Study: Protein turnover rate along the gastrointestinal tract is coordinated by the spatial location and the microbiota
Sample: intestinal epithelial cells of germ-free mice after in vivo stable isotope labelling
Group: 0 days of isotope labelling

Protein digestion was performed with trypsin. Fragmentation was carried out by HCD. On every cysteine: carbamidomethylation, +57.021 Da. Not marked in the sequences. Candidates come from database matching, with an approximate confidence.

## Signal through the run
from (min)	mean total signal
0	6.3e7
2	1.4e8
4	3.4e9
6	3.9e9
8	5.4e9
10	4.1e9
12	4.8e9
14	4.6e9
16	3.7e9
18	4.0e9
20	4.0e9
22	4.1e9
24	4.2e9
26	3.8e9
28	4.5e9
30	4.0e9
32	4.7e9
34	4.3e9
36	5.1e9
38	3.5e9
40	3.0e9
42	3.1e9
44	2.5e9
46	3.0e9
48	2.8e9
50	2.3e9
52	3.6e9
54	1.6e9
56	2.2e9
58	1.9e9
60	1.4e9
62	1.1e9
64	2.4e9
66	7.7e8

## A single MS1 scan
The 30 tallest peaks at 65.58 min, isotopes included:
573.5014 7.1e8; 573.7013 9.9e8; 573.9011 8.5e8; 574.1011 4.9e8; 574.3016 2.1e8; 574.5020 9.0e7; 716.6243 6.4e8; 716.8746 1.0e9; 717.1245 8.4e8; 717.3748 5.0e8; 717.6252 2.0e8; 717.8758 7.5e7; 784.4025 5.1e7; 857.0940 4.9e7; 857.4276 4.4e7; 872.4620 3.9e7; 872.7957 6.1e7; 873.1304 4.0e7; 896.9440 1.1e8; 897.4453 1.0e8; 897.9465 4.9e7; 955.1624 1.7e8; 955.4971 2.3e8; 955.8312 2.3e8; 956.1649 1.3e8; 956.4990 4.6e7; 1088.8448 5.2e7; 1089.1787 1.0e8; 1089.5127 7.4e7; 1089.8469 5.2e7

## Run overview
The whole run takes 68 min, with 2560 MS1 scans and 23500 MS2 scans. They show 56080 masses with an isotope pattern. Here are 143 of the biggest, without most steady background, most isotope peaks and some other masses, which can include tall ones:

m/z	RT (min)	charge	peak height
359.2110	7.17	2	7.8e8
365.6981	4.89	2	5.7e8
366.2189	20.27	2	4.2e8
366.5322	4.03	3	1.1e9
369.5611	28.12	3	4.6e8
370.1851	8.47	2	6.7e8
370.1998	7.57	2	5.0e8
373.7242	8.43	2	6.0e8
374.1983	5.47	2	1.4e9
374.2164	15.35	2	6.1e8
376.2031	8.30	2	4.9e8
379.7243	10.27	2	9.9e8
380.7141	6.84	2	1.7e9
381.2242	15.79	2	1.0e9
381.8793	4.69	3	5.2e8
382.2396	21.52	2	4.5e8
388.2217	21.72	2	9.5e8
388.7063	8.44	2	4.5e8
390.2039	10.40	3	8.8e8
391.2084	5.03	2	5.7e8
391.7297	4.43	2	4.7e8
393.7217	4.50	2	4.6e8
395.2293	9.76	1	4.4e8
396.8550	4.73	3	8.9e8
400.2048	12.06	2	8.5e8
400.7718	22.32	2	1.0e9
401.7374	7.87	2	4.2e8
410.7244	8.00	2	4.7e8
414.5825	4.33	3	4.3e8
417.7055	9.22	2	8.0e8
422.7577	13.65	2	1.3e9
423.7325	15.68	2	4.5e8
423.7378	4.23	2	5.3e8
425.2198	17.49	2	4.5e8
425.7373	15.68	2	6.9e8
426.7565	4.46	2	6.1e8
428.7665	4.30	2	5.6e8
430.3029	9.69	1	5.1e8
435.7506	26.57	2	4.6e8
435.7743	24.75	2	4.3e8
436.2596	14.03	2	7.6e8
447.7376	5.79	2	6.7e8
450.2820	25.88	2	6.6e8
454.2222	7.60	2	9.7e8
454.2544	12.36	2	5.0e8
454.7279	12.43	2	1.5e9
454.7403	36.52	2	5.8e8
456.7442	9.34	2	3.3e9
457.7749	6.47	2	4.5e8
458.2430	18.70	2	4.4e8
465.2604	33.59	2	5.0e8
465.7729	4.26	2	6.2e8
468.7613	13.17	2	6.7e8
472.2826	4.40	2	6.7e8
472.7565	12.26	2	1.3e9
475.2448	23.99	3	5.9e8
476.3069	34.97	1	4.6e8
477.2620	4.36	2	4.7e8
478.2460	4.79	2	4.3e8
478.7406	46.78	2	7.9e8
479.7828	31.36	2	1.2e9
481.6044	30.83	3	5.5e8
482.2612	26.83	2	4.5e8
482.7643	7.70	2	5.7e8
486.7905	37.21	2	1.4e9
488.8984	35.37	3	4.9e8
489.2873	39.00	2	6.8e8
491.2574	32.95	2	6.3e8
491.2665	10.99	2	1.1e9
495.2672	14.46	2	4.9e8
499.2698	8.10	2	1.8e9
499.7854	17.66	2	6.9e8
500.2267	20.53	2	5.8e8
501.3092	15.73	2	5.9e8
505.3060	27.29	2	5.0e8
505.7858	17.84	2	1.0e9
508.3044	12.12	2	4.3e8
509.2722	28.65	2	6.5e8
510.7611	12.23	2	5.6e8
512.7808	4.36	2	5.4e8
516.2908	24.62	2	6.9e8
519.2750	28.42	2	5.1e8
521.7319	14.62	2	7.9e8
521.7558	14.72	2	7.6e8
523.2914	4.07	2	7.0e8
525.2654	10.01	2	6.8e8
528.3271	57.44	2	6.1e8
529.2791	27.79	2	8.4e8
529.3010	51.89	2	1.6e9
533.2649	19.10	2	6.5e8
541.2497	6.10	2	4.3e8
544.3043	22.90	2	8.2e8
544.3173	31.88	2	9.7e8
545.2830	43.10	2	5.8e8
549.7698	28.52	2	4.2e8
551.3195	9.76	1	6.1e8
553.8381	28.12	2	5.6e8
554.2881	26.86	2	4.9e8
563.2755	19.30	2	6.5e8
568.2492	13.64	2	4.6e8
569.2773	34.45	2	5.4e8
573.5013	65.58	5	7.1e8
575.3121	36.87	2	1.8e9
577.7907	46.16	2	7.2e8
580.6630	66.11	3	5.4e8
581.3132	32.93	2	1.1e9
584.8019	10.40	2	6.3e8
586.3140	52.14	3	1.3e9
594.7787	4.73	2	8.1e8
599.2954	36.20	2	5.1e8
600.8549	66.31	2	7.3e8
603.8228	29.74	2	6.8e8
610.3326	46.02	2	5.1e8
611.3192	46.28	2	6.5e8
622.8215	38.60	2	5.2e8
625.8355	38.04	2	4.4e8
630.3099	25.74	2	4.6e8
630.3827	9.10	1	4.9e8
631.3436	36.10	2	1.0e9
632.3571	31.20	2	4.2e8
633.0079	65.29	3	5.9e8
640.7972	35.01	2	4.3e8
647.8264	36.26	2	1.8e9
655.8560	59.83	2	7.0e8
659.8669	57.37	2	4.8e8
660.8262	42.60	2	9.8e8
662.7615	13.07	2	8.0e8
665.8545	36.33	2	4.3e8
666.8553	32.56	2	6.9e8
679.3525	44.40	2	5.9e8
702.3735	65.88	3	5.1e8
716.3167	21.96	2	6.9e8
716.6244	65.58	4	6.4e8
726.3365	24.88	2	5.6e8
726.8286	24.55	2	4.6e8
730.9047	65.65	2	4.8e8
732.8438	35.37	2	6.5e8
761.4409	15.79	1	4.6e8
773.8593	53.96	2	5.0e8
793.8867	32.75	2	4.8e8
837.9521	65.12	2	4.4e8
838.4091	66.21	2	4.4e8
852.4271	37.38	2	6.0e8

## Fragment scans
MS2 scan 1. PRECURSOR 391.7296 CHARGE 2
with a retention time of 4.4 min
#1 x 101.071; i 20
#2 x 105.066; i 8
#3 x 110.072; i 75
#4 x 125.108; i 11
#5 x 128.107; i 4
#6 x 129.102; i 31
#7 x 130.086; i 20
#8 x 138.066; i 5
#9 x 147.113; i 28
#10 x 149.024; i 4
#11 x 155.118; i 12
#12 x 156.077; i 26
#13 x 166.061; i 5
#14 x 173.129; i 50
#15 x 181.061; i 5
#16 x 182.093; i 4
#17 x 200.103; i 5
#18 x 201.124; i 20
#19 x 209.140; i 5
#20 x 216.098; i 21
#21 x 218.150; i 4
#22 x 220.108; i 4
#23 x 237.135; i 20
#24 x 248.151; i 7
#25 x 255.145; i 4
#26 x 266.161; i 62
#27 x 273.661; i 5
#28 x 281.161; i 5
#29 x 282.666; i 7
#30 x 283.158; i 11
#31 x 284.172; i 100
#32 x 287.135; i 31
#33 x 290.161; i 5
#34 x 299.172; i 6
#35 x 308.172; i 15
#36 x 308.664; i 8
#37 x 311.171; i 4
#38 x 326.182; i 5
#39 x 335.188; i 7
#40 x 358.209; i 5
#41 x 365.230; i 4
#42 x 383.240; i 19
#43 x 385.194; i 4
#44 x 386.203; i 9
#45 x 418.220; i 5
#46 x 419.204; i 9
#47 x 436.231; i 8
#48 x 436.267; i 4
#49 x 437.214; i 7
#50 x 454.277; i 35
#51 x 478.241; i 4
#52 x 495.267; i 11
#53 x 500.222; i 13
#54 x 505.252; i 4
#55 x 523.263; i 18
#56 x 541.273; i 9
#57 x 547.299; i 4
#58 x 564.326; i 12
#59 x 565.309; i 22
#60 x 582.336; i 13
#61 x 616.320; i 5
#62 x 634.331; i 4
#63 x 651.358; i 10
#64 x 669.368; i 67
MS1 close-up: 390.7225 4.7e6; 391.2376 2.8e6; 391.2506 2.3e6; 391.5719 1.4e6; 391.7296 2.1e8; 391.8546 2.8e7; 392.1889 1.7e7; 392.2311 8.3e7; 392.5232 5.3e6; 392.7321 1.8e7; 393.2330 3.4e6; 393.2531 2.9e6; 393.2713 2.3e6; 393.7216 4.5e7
Fragment ions: 147.113 y_1 +K; 284.172 y_2 +H; 383.240 y_3 +V; 454.277 y_4 +A; 582.336 y_5 +Q; 669.368 y_6 +S; 335.188 y_6++; 201.124 b_2 +LS; 129.102 y_1-H2O; 130.086 y_1-NH3; 266.161 y_2-H2O; 365.230 y_3-H2O; 436.267 y_4-H2O; 565.309 y_5-NH3; 283.158 y_5-NH3++; 651.358 y_6-H2O; 326.182 y_6-H2O++; 311.171 b_3-H2O; 173.129 a_2; 200.103 QA internal; 209.140 VH-CO internal; 216.098 SQ internal; 237.135 VH internal; 287.135 SQA internal; 299.172 QAV internal; 308.172 AVH internal; 386.203 SQAV internal; 436.231 QAVH internal; 101.071 immonium Q; 110.072 immonium H
Hits: {"LSQAVHK": "99%"}
Protein: Alpha-1-antitrypsin 1-1 (Serpina1a, P07758) (or a close relative)

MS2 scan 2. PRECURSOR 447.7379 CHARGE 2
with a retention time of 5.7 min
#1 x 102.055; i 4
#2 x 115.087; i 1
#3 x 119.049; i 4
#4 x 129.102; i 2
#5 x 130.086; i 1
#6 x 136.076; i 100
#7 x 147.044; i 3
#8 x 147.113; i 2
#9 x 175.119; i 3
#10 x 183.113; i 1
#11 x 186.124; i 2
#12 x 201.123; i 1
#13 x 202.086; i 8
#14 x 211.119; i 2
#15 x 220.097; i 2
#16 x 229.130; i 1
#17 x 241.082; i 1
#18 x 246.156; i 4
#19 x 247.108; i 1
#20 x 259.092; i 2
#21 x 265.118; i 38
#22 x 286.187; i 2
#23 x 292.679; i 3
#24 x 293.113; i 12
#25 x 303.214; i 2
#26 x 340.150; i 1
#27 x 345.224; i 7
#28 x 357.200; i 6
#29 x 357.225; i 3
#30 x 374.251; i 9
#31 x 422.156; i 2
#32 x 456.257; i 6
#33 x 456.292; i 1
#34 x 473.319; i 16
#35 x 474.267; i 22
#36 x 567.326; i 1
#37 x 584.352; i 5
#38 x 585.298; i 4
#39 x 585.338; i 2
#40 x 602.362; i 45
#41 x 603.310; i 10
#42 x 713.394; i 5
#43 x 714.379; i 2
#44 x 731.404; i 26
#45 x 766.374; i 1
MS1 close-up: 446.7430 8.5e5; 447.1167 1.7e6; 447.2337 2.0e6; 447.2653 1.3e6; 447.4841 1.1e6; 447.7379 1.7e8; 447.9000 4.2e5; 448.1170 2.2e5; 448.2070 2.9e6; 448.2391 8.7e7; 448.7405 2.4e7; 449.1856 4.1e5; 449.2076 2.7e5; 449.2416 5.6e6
Fragment ions: 147.113 y_1 +K; 303.214 y_2 +R; 374.251 y_3 +A; 473.319 y_4 +V; 602.362 y_5 +E; 731.404 y_6 +E; 293.113 b_2 +YE; 422.156 b_3 +E; 129.102 y_1-H2O; 130.086 y_1-NH3; 286.187 y_2-NH3; 357.225 y_3-NH3; 456.292 y_4-NH3; 584.352 y_5-H2O; 585.338 y_5-NH3; 292.679 y_5-H2O++; 713.394 y_6-H2O; 714.379 y_6-NH3; 357.200 y_6-H2O++; 265.118 a_2; 241.082 EE-H2O internal; 259.092 EE internal; 456.257 EVAR internal; 102.055 immonium E; 136.076 immonium Y
Hits: {"YEEVARK": "99%"}
Protein: Tropomyosin alpha-1 chain (Tpm1, P58771) (or a close relative)

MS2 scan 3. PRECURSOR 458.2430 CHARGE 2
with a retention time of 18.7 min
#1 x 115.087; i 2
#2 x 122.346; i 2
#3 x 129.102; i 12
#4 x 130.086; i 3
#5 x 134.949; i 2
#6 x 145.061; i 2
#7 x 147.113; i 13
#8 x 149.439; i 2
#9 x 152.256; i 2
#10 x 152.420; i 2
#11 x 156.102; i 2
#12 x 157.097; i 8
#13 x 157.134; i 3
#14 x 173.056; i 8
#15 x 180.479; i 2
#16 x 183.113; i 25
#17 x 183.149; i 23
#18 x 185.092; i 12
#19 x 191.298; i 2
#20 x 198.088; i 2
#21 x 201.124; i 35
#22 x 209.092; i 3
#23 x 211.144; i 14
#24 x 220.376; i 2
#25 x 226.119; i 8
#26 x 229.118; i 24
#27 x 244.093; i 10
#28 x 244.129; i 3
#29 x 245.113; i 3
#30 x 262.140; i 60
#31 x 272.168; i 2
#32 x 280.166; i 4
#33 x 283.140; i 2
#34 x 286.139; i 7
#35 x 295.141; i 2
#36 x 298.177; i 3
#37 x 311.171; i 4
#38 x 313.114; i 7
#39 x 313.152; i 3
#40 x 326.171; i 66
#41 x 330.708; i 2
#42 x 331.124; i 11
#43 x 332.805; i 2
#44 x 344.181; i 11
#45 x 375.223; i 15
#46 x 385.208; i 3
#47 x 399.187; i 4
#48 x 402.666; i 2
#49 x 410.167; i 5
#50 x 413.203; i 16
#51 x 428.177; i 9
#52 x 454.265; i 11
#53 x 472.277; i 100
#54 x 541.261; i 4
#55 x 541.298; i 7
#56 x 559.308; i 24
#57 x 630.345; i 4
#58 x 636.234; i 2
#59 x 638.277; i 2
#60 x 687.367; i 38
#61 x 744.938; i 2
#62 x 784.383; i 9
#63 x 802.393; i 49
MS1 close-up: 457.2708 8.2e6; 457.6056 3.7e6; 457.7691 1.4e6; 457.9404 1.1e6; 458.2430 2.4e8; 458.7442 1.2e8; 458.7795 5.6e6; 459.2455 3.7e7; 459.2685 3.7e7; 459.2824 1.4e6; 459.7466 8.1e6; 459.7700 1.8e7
Fragment ions: 147.113 y_1 +K; 262.140 y_2 +D; 375.223 y_3 +L; 472.277 y_4 +P; 559.308 y_5 +S; 630.345 y_6 +A; 687.367 y_7 +G; 802.393 y_8 +D; 229.118 b_2 +ID; 286.139 b_3 +G; 541.261 b_6 +ASP; 129.102 y_1-H2O; 130.086 y_1-NH3; 244.129 y_2-H2O; 245.113 y_2-NH3; 454.265 y_4-H2O; 541.298 y_5-H2O; 784.383 y_8-H2O; 201.124 a_2; 145.061 DG-CO internal; 157.097 SP-CO internal; 173.056 DG internal; 183.149 PL-CO internal; 185.092 SP internal; 211.144 PL internal; 244.093 DGA internal; 280.166 SPL-H2O internal; 298.177 SPL internal; 313.152 GASP internal; 326.171 PLD internal; 331.124 DGAS internal; 413.203 SPLD internal
Hits: {"IDGASPLDK": "99%"}
Protein: Alcohol dehydrogenase 1 (Adh1, P00329)

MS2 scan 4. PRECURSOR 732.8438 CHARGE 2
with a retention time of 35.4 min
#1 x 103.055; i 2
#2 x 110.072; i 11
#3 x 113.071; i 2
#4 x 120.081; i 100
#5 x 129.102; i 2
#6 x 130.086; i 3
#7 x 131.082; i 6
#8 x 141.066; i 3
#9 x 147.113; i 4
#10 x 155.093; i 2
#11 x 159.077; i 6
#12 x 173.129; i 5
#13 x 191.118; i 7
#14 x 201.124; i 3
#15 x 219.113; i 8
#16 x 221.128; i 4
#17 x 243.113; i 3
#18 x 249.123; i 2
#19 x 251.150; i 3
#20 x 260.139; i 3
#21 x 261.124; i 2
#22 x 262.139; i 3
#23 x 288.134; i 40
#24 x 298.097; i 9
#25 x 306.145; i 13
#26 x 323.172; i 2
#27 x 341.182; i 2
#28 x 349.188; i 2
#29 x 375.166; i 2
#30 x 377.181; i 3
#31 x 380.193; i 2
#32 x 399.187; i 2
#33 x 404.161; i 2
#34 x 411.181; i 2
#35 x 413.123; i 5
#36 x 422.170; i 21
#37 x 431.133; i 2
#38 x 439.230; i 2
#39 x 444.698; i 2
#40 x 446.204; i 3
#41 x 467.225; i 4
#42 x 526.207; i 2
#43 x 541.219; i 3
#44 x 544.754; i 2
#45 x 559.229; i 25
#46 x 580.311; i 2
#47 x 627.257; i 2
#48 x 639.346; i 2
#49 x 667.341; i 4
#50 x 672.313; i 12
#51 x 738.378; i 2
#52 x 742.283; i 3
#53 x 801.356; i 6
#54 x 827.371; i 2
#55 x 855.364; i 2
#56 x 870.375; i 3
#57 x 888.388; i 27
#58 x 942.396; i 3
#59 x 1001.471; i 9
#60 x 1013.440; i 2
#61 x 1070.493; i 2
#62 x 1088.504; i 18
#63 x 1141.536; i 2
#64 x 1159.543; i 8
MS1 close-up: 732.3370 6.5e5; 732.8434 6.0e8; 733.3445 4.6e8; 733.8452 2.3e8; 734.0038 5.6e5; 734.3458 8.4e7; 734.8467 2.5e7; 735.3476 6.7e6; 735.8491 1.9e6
Fragment ions: 147.113 y_1 +K; 262.139 y_2 +D; 422.170 y_3 +C; 559.229 y_4 +H; 672.313 y_5 +L; 801.356 y_6 +E; 888.388 y_7 +S; 444.698 y_7++; 1001.471 y_8 +L; 1088.504 y_9 +S; 544.754 y_9++; 1159.543 y_10 +A; 159.077 b_2 +GT; 306.145 b_3 +F; 377.181 b_4 +A; 129.102 y_1-H2O; 130.086 y_1-NH3; 404.161 y_3-H2O; 541.219 y_4-H2O; 870.375 y_7-H2O; 1070.493 y_9-H2O; 1141.536 y_10-H2O; 141.066 b_2-H2O; 288.134 b_3-H2O; 446.204 b_5-H2O; 131.082 a_2; 349.188 a_4; 173.129 SL-CO internal; 191.118 FA-CO internal; 201.124 SL internal; 219.113 FA internal; 221.128 TF-CO internal; 249.123 TF internal; 251.150 LH internal; 298.097 HC internal; 380.193 ELH internal; 411.181 LHC internal; 413.123 HCD internal; 467.225 SELH internal; 526.207 LHCD internal; 110.072 immonium H; 120.081 immonium F
Hits: {"GTFASLSELHCDK": "99%"}
Protein: Hemoglobin subunit beta-1 (Hbb-b1, P02088) (or a close relative)

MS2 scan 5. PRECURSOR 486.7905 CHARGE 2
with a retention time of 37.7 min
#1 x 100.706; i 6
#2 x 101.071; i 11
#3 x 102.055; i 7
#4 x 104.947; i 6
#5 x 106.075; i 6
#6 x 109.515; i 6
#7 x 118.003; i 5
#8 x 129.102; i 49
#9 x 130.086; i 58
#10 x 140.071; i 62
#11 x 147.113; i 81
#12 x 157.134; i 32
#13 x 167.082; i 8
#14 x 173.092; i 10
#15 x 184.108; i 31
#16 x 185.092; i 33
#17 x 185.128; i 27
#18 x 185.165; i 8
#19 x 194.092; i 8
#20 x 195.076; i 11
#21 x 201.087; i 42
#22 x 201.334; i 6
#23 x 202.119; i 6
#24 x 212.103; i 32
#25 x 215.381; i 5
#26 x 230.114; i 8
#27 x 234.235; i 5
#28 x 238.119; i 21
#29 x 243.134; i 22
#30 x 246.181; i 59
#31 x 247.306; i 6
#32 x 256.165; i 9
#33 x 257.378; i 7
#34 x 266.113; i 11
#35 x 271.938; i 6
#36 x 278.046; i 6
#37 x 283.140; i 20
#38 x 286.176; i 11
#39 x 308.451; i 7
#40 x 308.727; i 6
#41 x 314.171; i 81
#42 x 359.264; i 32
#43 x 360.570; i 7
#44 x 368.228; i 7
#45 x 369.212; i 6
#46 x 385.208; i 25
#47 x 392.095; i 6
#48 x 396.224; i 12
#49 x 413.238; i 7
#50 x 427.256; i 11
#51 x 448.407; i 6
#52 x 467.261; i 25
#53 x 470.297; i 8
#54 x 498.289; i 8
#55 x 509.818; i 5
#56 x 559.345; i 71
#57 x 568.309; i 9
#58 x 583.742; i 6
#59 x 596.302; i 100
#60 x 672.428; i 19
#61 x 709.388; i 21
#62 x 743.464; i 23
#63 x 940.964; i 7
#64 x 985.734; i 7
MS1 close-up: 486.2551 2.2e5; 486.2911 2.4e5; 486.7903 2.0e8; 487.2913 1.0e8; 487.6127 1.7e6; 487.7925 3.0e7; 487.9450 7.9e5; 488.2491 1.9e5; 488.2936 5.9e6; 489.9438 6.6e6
Fragment ions: 147.113 y_1 +K; 246.181 y_2 +V; 359.264 y_3 +L; 559.345 y_5 +AE; 672.428 y_6 +L; 743.464 y_7 +A; 230.114 b_2 +QT; 129.102 y_1-H2O; 130.086 y_1-NH3; 470.297 y_4-H2O; 212.103 b_2-H2O; 283.140 b_3-H2O; 396.224 b_4-H2O; 467.261 b_5-H2O; 596.302 b_6-H2O; 709.388 b_7-H2O; 101.071 a_1; 202.119 a_2; 157.134 AL-CO internal; 173.092 TA internal; 185.128 AL internal; 201.087 AE internal; 243.134 EL internal; 256.165 ALA internal; 286.176 TAL internal; 314.171 LAE internal; 385.208 ALAE internal; 413.238 AELV internal; 427.256 LAEL internal; 102.055 immonium E
Hits: {"QTALAELVK": "99%"}
Protein: Albumin (Alb, P07724)

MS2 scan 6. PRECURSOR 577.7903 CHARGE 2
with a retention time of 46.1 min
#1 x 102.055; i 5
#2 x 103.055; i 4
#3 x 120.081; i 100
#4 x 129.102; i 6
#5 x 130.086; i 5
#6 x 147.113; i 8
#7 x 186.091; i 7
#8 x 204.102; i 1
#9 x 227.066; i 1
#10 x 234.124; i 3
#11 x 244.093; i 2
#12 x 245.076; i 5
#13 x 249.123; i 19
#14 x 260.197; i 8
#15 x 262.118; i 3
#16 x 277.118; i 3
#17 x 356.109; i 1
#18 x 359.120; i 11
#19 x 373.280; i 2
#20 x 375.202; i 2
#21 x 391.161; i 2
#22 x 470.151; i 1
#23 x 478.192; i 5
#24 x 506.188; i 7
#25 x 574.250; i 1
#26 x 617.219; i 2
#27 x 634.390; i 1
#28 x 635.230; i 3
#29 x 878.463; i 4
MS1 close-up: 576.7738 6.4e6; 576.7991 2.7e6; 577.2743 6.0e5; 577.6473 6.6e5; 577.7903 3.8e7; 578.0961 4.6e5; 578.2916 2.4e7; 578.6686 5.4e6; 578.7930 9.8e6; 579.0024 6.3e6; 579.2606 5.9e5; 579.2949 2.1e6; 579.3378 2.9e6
Fragment ions: 147.113 y_1 +K; 260.197 y_2 +L; 373.280 y_3 +I; 634.390 y_5 +NF; 878.463 y_7 +DE; 277.118 b_2 +FE; 635.230 b_5 +DEN; 129.102 y_1-H2O; 130.086 y_1-NH3; 617.219 b_5-H2O; 249.123 a_2; 227.066 ED-H2O internal; 234.124 NF-CO internal; 244.093 EN internal; 245.076 ED internal; 262.118 NF internal; 359.120 DEN internal; 375.202 NFI internal; 391.161 ENF internal; 506.188 DENF internal; 102.055 immonium E; 120.081 immonium F
Hits: {"FEDENFILK": "99%"}
Protein: Peptidyl-prolyl cis-trans isomerase A (Ppia, P17742)

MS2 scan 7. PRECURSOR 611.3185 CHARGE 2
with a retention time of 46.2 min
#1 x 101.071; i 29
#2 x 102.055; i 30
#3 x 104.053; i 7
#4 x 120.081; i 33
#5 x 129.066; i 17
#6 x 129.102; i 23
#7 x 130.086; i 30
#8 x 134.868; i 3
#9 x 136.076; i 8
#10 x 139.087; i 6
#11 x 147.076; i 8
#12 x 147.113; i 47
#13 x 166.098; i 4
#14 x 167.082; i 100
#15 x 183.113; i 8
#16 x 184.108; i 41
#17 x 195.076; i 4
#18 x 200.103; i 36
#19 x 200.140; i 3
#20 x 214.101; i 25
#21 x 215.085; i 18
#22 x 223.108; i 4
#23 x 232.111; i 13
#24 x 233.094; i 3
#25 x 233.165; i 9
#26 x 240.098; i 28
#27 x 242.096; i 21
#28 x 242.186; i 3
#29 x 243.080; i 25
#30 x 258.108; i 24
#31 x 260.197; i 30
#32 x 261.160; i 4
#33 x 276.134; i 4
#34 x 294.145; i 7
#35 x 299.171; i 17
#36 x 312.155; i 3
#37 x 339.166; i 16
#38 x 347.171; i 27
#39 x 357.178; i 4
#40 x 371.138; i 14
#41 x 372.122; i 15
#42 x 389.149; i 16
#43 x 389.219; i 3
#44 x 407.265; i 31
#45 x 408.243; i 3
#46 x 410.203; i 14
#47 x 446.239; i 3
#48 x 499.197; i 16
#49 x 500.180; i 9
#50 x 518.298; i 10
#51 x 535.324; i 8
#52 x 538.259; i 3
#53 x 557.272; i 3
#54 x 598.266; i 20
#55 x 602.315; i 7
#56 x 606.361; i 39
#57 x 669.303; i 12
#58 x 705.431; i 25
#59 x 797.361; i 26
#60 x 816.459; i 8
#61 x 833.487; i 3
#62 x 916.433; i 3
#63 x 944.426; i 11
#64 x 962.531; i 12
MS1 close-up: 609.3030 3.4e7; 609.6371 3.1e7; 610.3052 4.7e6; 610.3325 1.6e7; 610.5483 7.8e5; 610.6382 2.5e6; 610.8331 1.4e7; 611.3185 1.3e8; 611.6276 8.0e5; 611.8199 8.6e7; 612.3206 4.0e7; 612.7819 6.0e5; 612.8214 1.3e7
Fragment ions: 147.113 y_1 +K; 260.197 y_2 +L; 407.265 y_3 +F; 535.324 y_4 +Q; 606.361 y_5 +A; 705.431 y_6 +V; 833.487 y_7 +Q; 962.531 y_8 +E; 389.149 b_3 +QME; 129.102 y_1-H2O; 130.086 y_1-NH3; 242.186 y_2-H2O; 518.298 y_4-NH3; 816.459 y_7-NH3; 242.096 b_2-H2O; 243.080 b_2-NH3; 371.138 b_3-H2O; 372.122 b_3-NH3; 499.197 b_4-H2O; 500.180 b_4-NH3; 598.266 b_5-H2O; 669.303 b_6-H2O; 797.361 b_7-H2O; 944.426 b_8-H2O; 101.071 a_1; 232.111 a_2; 602.315 prec-H2O++; 200.103 AQ internal; 233.165 FL-CO internal; 240.098 EQ-H2O internal; 258.108 EQ internal; 261.160 FL internal; 276.134 QF internal; 299.171 QVA internal; 339.166 EQV-H2O internal; 347.171 AQF internal; 357.178 EQV internal; 389.219 QFL internal; 446.239 VAQF internal; 102.055 immonium E; 104.053 immonium M; 120.081 immonium F
Hits: {"QMEQVAQFLK": "99%"}
Protein: Transgelin (Tagln, P37804)

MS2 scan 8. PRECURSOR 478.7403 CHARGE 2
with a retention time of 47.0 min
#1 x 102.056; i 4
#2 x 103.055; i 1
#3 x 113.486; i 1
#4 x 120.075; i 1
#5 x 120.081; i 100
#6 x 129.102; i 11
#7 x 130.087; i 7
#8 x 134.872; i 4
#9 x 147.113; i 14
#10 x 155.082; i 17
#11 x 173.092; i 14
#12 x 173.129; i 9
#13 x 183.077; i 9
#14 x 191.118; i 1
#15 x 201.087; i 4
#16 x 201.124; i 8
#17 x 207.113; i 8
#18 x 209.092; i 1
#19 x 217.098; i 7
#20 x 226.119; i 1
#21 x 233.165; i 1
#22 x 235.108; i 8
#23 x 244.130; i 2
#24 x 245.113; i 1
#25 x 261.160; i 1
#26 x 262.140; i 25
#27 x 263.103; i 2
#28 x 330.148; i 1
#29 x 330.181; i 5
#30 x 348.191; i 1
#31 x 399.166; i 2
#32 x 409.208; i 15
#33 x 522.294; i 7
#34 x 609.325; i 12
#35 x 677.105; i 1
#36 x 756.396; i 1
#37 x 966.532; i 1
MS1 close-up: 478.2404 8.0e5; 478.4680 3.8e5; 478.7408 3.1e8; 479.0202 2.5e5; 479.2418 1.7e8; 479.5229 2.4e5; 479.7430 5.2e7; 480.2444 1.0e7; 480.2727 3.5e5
Fragment ions: 147.113 y_1 +K; 262.140 y_2 +D; 409.208 y_3 +F; 522.294 y_4 +L; 609.325 y_5 +S; 756.396 y_6 +F; 201.087 b_2 +EA; 129.102 y_1-H2O; 130.087 y_1-NH3; 244.130 y_2-H2O; 245.113 y_2-NH3; 183.077 b_2-H2O; 330.148 b_3-H2O; 102.056 a_1; 173.092 a_2; 173.129 SL-CO internal; 201.124 SL internal; 207.113 FS-CO internal; 217.098 FS-H2O internal; 233.165 LF-CO internal; 235.108 FS internal; 261.160 LF internal; 263.103 FD internal; 330.181 FSL-H2O internal; 348.191 FSL internal; 120.081 immonium F
Hits: {"EAFSLFDK": "99%"}
Protein: Calmodulin-1 (Calm1, P0DP26) (or a close relative)

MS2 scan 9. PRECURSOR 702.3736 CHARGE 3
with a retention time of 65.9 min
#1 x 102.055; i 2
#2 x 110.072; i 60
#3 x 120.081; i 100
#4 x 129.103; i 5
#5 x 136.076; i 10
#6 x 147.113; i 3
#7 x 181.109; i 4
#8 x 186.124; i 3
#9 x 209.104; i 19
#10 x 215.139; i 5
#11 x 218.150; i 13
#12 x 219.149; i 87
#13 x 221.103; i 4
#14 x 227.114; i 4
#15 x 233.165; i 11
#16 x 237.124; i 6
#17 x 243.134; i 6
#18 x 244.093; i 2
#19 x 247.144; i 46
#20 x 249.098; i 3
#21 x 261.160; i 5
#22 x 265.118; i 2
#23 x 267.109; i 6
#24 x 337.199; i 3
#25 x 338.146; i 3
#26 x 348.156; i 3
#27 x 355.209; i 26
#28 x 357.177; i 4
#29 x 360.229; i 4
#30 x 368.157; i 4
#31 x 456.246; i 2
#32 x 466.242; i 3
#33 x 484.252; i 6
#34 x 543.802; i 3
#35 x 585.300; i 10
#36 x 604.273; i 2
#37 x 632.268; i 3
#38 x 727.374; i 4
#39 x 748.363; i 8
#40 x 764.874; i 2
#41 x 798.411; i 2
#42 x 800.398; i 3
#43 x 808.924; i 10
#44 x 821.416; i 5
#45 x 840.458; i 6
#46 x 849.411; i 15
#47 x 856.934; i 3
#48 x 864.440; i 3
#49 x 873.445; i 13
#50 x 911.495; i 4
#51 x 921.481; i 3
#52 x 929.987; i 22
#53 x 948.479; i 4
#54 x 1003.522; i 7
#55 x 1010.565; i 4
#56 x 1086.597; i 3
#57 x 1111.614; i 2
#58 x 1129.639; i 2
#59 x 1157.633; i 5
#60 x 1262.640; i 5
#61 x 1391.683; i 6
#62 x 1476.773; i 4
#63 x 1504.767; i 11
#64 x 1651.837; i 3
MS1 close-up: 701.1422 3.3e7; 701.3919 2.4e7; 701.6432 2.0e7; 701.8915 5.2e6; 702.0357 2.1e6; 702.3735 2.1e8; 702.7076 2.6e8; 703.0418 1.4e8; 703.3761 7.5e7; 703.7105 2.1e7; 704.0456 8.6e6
Fragment ions: 147.113 y_1 +K; 218.150 y_2 +A; 355.209 y_3 +H; 484.252 y_4 +E; 585.300 y_5 +T; 748.363 y_6 +Y; 849.411 y_7 +T; 948.479 y_8 +V; 808.924 y_14++; 873.445 y_15++ +E; 929.987 y_16++ +L; 1003.522 y_17++ +F; 247.144 b_2 +VF; 360.229 b_3 +L; 1086.597 b_9; 543.802 b_9++; 1157.633 b_10 +A; 129.103 y_1-H2O; 337.199 y_3-H2O; 466.242 y_4-H2O; 864.440 y_15-H2O++; 921.481 y_16-NH3++; 219.149 a_2; 1129.639 a_10; 181.109 HA-CO internal; 209.104 HA internal; 215.139 LE-CO internal; 233.165 FL-CO internal; 237.124 TY-CO internal; 243.134 LE internal; 244.093 EN internal; 249.098 EH-H2O internal; 261.160 FL internal; 265.118 TY internal; 267.109 EH internal; 338.146 EHA internal; 357.177 LEN internal; 368.157 TEH internal; 456.246 LENV internal; 102.055 immonium E; 110.072 immonium H; 120.081 immonium F; 136.076 immonium Y
Hits: {"VFLENVIRDAVTYTEHAK": "99%"}
Protein: Histone H4 (H4c1, P62806)

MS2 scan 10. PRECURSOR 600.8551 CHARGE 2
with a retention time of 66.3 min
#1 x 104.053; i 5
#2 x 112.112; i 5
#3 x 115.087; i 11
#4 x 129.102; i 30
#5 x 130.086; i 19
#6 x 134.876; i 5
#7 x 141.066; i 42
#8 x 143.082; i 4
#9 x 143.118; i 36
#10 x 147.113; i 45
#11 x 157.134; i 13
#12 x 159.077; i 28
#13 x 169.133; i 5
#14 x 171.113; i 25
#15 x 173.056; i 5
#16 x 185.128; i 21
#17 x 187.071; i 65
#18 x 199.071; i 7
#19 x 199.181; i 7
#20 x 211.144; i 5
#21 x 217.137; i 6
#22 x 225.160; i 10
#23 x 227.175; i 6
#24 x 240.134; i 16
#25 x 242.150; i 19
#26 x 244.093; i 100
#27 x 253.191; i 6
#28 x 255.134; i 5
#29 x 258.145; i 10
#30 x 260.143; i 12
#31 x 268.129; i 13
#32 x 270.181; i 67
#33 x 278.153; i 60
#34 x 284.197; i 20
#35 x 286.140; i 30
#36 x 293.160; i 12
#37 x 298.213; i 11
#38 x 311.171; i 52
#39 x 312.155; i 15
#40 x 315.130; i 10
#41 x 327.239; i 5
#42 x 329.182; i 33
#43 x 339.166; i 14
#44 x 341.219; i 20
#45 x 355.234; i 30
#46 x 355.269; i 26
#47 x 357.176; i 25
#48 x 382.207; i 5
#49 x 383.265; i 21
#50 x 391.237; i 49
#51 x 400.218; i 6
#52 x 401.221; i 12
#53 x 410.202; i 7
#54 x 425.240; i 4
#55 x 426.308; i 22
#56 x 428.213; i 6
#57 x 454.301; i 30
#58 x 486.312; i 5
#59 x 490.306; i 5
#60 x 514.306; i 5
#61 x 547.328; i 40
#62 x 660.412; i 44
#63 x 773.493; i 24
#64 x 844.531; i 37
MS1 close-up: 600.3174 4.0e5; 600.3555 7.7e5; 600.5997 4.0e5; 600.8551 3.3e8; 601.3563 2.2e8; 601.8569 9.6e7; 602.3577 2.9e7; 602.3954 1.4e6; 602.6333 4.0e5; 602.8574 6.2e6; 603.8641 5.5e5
Fragment ions: 147.113 y_1 +K; 278.153 y_2 +M; 391.237 y_3 +L; 490.306 y_4 +V; 547.328 y_5 +G; 660.412 y_6 +L; 773.493 y_7 +I; 844.531 y_8 +A; 187.071 b_2 +AD; 244.093 b_3 +G; 357.176 b_4 +L; 428.213 b_5 +A; 129.102 y_1-H2O; 130.086 y_1-NH3; 260.143 y_2-H2O; 339.166 b_4-H2O; 410.202 b_5-H2O; 159.077 a_2; 329.182 a_4; 400.218 a_5; 143.118 GL-CO internal; 157.134 LA-CO internal; 171.113 GL internal; 173.056 DG internal; 185.128 LA internal; 199.181 IL-CO internal; 227.175 IL internal; 242.150 GLA internal; 270.181 LGV internal; 284.197 ILG internal; 286.140 DGL internal; 298.213 LAI internal; 355.234 GLAI internal; 383.265 ILGV internal; 401.221 GVLM internal; 104.053 immonium M
Hits: {"ADGLAILGVLMK": "99%"}
Protein: Carbonic anhydrase 1 (Ca1, P13634)

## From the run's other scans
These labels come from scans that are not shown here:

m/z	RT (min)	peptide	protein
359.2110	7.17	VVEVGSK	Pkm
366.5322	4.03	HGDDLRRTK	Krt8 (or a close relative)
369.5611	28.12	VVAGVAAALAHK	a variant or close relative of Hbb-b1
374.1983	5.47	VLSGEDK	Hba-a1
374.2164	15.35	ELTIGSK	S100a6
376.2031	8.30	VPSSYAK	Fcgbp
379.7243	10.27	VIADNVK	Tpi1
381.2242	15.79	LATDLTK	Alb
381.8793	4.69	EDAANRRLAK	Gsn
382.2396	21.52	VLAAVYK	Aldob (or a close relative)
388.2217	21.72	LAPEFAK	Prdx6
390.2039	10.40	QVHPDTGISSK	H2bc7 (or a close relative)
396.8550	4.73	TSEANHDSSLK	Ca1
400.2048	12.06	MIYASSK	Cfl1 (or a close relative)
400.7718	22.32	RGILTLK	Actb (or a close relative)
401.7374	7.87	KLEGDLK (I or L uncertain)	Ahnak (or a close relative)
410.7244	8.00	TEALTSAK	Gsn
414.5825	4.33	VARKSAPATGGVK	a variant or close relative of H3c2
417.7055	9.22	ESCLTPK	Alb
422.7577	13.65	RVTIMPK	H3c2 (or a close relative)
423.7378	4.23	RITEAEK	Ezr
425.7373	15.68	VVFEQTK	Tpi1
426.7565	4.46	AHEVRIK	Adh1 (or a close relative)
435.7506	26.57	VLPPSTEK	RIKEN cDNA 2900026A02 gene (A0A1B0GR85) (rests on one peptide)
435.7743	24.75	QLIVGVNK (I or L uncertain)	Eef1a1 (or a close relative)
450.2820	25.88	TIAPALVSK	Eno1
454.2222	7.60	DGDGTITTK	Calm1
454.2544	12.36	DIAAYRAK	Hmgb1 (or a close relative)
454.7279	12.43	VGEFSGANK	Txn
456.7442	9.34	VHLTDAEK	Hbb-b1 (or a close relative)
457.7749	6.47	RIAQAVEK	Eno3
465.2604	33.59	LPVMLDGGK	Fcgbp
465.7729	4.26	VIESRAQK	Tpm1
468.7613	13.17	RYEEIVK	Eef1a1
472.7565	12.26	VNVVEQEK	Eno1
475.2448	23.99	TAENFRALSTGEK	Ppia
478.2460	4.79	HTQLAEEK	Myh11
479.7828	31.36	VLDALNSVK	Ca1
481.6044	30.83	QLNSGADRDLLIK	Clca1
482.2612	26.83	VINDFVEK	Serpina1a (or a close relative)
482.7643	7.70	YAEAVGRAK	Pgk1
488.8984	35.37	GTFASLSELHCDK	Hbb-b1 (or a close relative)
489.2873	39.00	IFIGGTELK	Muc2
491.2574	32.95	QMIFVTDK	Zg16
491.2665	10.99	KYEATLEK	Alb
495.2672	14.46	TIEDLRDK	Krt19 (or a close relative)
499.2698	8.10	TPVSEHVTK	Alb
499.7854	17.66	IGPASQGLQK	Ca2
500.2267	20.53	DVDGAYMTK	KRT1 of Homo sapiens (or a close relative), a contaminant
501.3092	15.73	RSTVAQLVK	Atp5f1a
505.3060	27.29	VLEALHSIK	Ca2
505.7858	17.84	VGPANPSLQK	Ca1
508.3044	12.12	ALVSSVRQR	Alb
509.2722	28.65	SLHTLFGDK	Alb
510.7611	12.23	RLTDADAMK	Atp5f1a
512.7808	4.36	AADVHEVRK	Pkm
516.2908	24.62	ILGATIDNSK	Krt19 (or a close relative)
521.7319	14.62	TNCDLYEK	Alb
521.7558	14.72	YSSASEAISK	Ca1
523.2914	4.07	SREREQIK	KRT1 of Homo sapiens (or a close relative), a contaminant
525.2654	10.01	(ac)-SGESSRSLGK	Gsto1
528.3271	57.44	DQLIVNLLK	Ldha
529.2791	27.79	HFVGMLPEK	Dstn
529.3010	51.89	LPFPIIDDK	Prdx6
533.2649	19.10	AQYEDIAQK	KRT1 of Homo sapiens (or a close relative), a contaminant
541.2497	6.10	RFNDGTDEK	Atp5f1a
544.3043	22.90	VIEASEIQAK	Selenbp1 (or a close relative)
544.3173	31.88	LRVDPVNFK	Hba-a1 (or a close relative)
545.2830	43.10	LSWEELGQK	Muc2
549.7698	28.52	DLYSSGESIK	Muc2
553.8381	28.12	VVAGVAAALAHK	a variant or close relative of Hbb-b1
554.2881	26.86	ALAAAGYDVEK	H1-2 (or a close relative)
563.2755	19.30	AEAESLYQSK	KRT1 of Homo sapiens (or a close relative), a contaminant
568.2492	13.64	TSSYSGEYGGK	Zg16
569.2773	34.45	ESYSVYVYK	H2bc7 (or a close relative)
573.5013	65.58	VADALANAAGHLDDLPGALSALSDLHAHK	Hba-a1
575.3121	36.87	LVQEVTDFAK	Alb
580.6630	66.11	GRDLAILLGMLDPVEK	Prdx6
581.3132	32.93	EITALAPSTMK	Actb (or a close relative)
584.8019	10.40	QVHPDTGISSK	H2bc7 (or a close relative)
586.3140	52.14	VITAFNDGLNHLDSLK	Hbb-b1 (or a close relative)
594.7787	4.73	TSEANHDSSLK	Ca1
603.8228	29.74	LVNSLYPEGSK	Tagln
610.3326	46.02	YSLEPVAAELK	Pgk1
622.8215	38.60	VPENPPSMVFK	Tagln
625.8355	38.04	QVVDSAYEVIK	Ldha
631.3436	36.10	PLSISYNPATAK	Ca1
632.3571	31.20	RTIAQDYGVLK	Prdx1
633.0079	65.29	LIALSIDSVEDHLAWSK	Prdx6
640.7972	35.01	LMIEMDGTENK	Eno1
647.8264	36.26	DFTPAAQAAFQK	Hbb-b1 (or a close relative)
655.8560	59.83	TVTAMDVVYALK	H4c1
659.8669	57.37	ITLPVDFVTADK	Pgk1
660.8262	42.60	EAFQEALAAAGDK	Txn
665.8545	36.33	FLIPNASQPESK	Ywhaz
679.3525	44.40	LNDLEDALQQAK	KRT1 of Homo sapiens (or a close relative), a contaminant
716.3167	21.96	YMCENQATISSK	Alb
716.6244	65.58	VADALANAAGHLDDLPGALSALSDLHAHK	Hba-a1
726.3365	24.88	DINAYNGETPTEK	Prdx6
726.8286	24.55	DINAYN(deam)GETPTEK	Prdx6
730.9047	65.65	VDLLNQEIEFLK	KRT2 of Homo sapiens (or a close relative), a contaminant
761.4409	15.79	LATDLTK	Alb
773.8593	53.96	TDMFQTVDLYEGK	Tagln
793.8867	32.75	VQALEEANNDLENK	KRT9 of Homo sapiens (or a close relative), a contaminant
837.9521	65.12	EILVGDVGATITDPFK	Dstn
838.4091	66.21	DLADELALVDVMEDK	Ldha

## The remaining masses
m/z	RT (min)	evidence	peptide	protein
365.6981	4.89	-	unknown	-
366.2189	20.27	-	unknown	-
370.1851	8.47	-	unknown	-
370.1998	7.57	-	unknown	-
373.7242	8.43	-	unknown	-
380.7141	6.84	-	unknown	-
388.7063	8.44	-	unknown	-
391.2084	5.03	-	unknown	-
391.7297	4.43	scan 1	LSQAVHK	Serpina1a (or a close relative)
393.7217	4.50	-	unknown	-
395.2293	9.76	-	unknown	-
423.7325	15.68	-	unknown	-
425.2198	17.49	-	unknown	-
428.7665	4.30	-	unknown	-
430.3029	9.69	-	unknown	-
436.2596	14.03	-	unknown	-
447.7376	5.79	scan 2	YEEVARK	Tpm1 (or a close relative)
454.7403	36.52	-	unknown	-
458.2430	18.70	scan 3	IDGASPLDK	Adh1
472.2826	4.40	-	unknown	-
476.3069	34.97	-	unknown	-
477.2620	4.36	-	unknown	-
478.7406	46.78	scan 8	EAFSLFDK	Calm1 (or a close relative)
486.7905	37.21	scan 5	QTALAELVK	Alb
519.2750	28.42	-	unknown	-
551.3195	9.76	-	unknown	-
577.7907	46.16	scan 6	FEDENFILK	Ppia
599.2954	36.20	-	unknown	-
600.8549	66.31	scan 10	ADGLAILGVLMK	Ca1
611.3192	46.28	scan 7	QMEQVAQFLK	Tagln
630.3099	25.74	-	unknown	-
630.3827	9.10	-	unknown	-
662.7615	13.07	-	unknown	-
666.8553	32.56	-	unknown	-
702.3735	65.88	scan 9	VFLENVIRDAVTYTEHAK	H4c1
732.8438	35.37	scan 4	GTFASLSELHCDK	Hbb-b1 (or a close relative)
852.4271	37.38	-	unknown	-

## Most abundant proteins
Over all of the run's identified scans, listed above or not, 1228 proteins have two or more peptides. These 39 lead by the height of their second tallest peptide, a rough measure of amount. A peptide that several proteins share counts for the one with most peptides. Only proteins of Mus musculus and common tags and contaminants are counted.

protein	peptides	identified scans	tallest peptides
Hemoglobin subunit beta-1 (Hbb-b1, P02088)	26	73	3.3e9 1.8e9 1.3e9
Albumin (Alb, P07724)	34	66	1.8e9 1.8e9 1.4e9
Actin, cytoplasmic 1 (Actb, P60710)	28	47	1.1e9 1.1e9 1.0e9
Carbonic anhydrase 1 (Ca1, P13634)	16	26	1.2e9 1.0e9 1.0e9
Histone H3.2 (H3c2, P84228) (or a close relative)	11	19	1.3e9 1.0e9 6.7e8
Thioredoxin (Txn, P10639)	4	8	1.5e9 9.8e8 1.1e8
Alpha globin 1 (Hba-a1, Q91VB8)	22	39	1.4e9 9.7e8 7.1e8
Peroxiredoxin-6 (Prdx6, O08709)	24	39	1.6e9 9.5e8 5.9e8
Keratin, type II cytoskeletal 8 (Krt8, P11679)	37	61	1.1e9 8.8e8 4.2e8
Calmodulin-1 (Calm1, P0DP26)	6	15	9.7e8 7.9e8 5.5e8
Triosephosphate isomerase (Tpi1, P17751)	18	31	9.9e8 6.9e8 3.9e8
Transgelin (Tagln, P37804)	20	38	8.6e8 6.8e8 6.5e8
Alpha-enolase (Eno1, P17182)	20	45	1.3e9 6.6e8 4.3e8
Keratin, type II cytoskeletal 1 (KRT1, P04264, Homo sapiens), a common contaminant	37	73	7.0e8 6.5e8 6.5e8
Tropomyosin alpha-1 chain (Tpm1, P58771)	19	30	6.7e8 6.2e8 3.9e8
Peptidyl-prolyl cis-trans isomerase A (Ppia, P17742)	9	22	7.2e8 5.9e8 2.1e8
Mucin-2 (Muc2, Q80Z19)	39	54	6.8e8 5.8e8 4.2e8
Pyruvate kinase PKM (Pkm, P52480)	32	52	7.8e8 5.8e8 5.4e8
ATP synthase F(1) complex subunit alpha, mitochondrial (Atp5f1a, Q03265)	15	24	5.9e8 5.6e8 4.3e8
Histone H2B type 1-F/J/L (H2bc7, P10853) (or a close relative)	8	14	8.8e8 5.4e8 4.5e7
Phosphoglycerate kinase 1 (Pgk1, P09411)	18	32	5.7e8 5.1e8 4.8e8
Histone H4 (H4c1, P62806)	9	20	7.0e8 5.1e8 2.6e8
Carbonic anhydrase 2 (Ca2, P00920)	9	16	6.9e8 5.0e8 1.4e8
Keratin, type I cytoskeletal 19 (Krt19, P19001)	24	40	6.9e8 4.9e8 3.1e8
Mucin-2 (Fcgbp, E9Q9C6)	26	37	5.0e8 4.9e8 3.5e8
Histone H1.2 (H1-2, P15864)	10	16	6.3e8 4.9e8 4.1e8
Gelsolin (Gsn, P13020)	29	37	5.2e8 4.7e8 3.8e8
Zymogen granule membrane protein 16 (Zg16, Q8K0C5)	7	13	6.3e8 4.6e8 1.7e8
Alpha-1-antitrypsin 1-1 (Serpina1a, P07758) (or a close relative)	8	11	4.7e8 4.5e8 3.4e8
Destrin (Dstn, Q9R0P5)	14	27	8.4e8 4.4e8 1.6e8
L-lactate dehydrogenase A chain (Ldha, P06151)	13	25	6.1e8 4.4e8 4.4e8
Alcohol dehydrogenase 1 (Adh1, P00329)	13	17	6.1e8 4.4e8 3.3e8
Elongation factor 1-alpha 1 (Eef1a1, P10126)	21	31	6.7e8 4.3e8 3.9e8
Keratin, type II cytoskeletal 2 epidermal (KRT2, P35908, Homo sapiens), a common contaminant	18	28	4.8e8 4.2e8 2.5e8
Calcium-activated chloride channel regulator 1 (Clca1, Q9D7Z6)	32	60	5.5e8 4.0e8 3.9e8
Cofilin-1 (Cfl1, P18760)	13	19	8.5e8 3.8e8 3.7e8
Myosin-11 (Myh11, O08638)	74	112	4.3e8 3.7e8 3.2e8
Methanethiol oxidase (Selenbp1, P17563)	11	21	8.2e8 3.6e8 3.1e8
Protein-glutamine gamma-glutamyltransferase E (Tgm3, Q08189)	21	42	3.9e8 3.5e8 3.0e8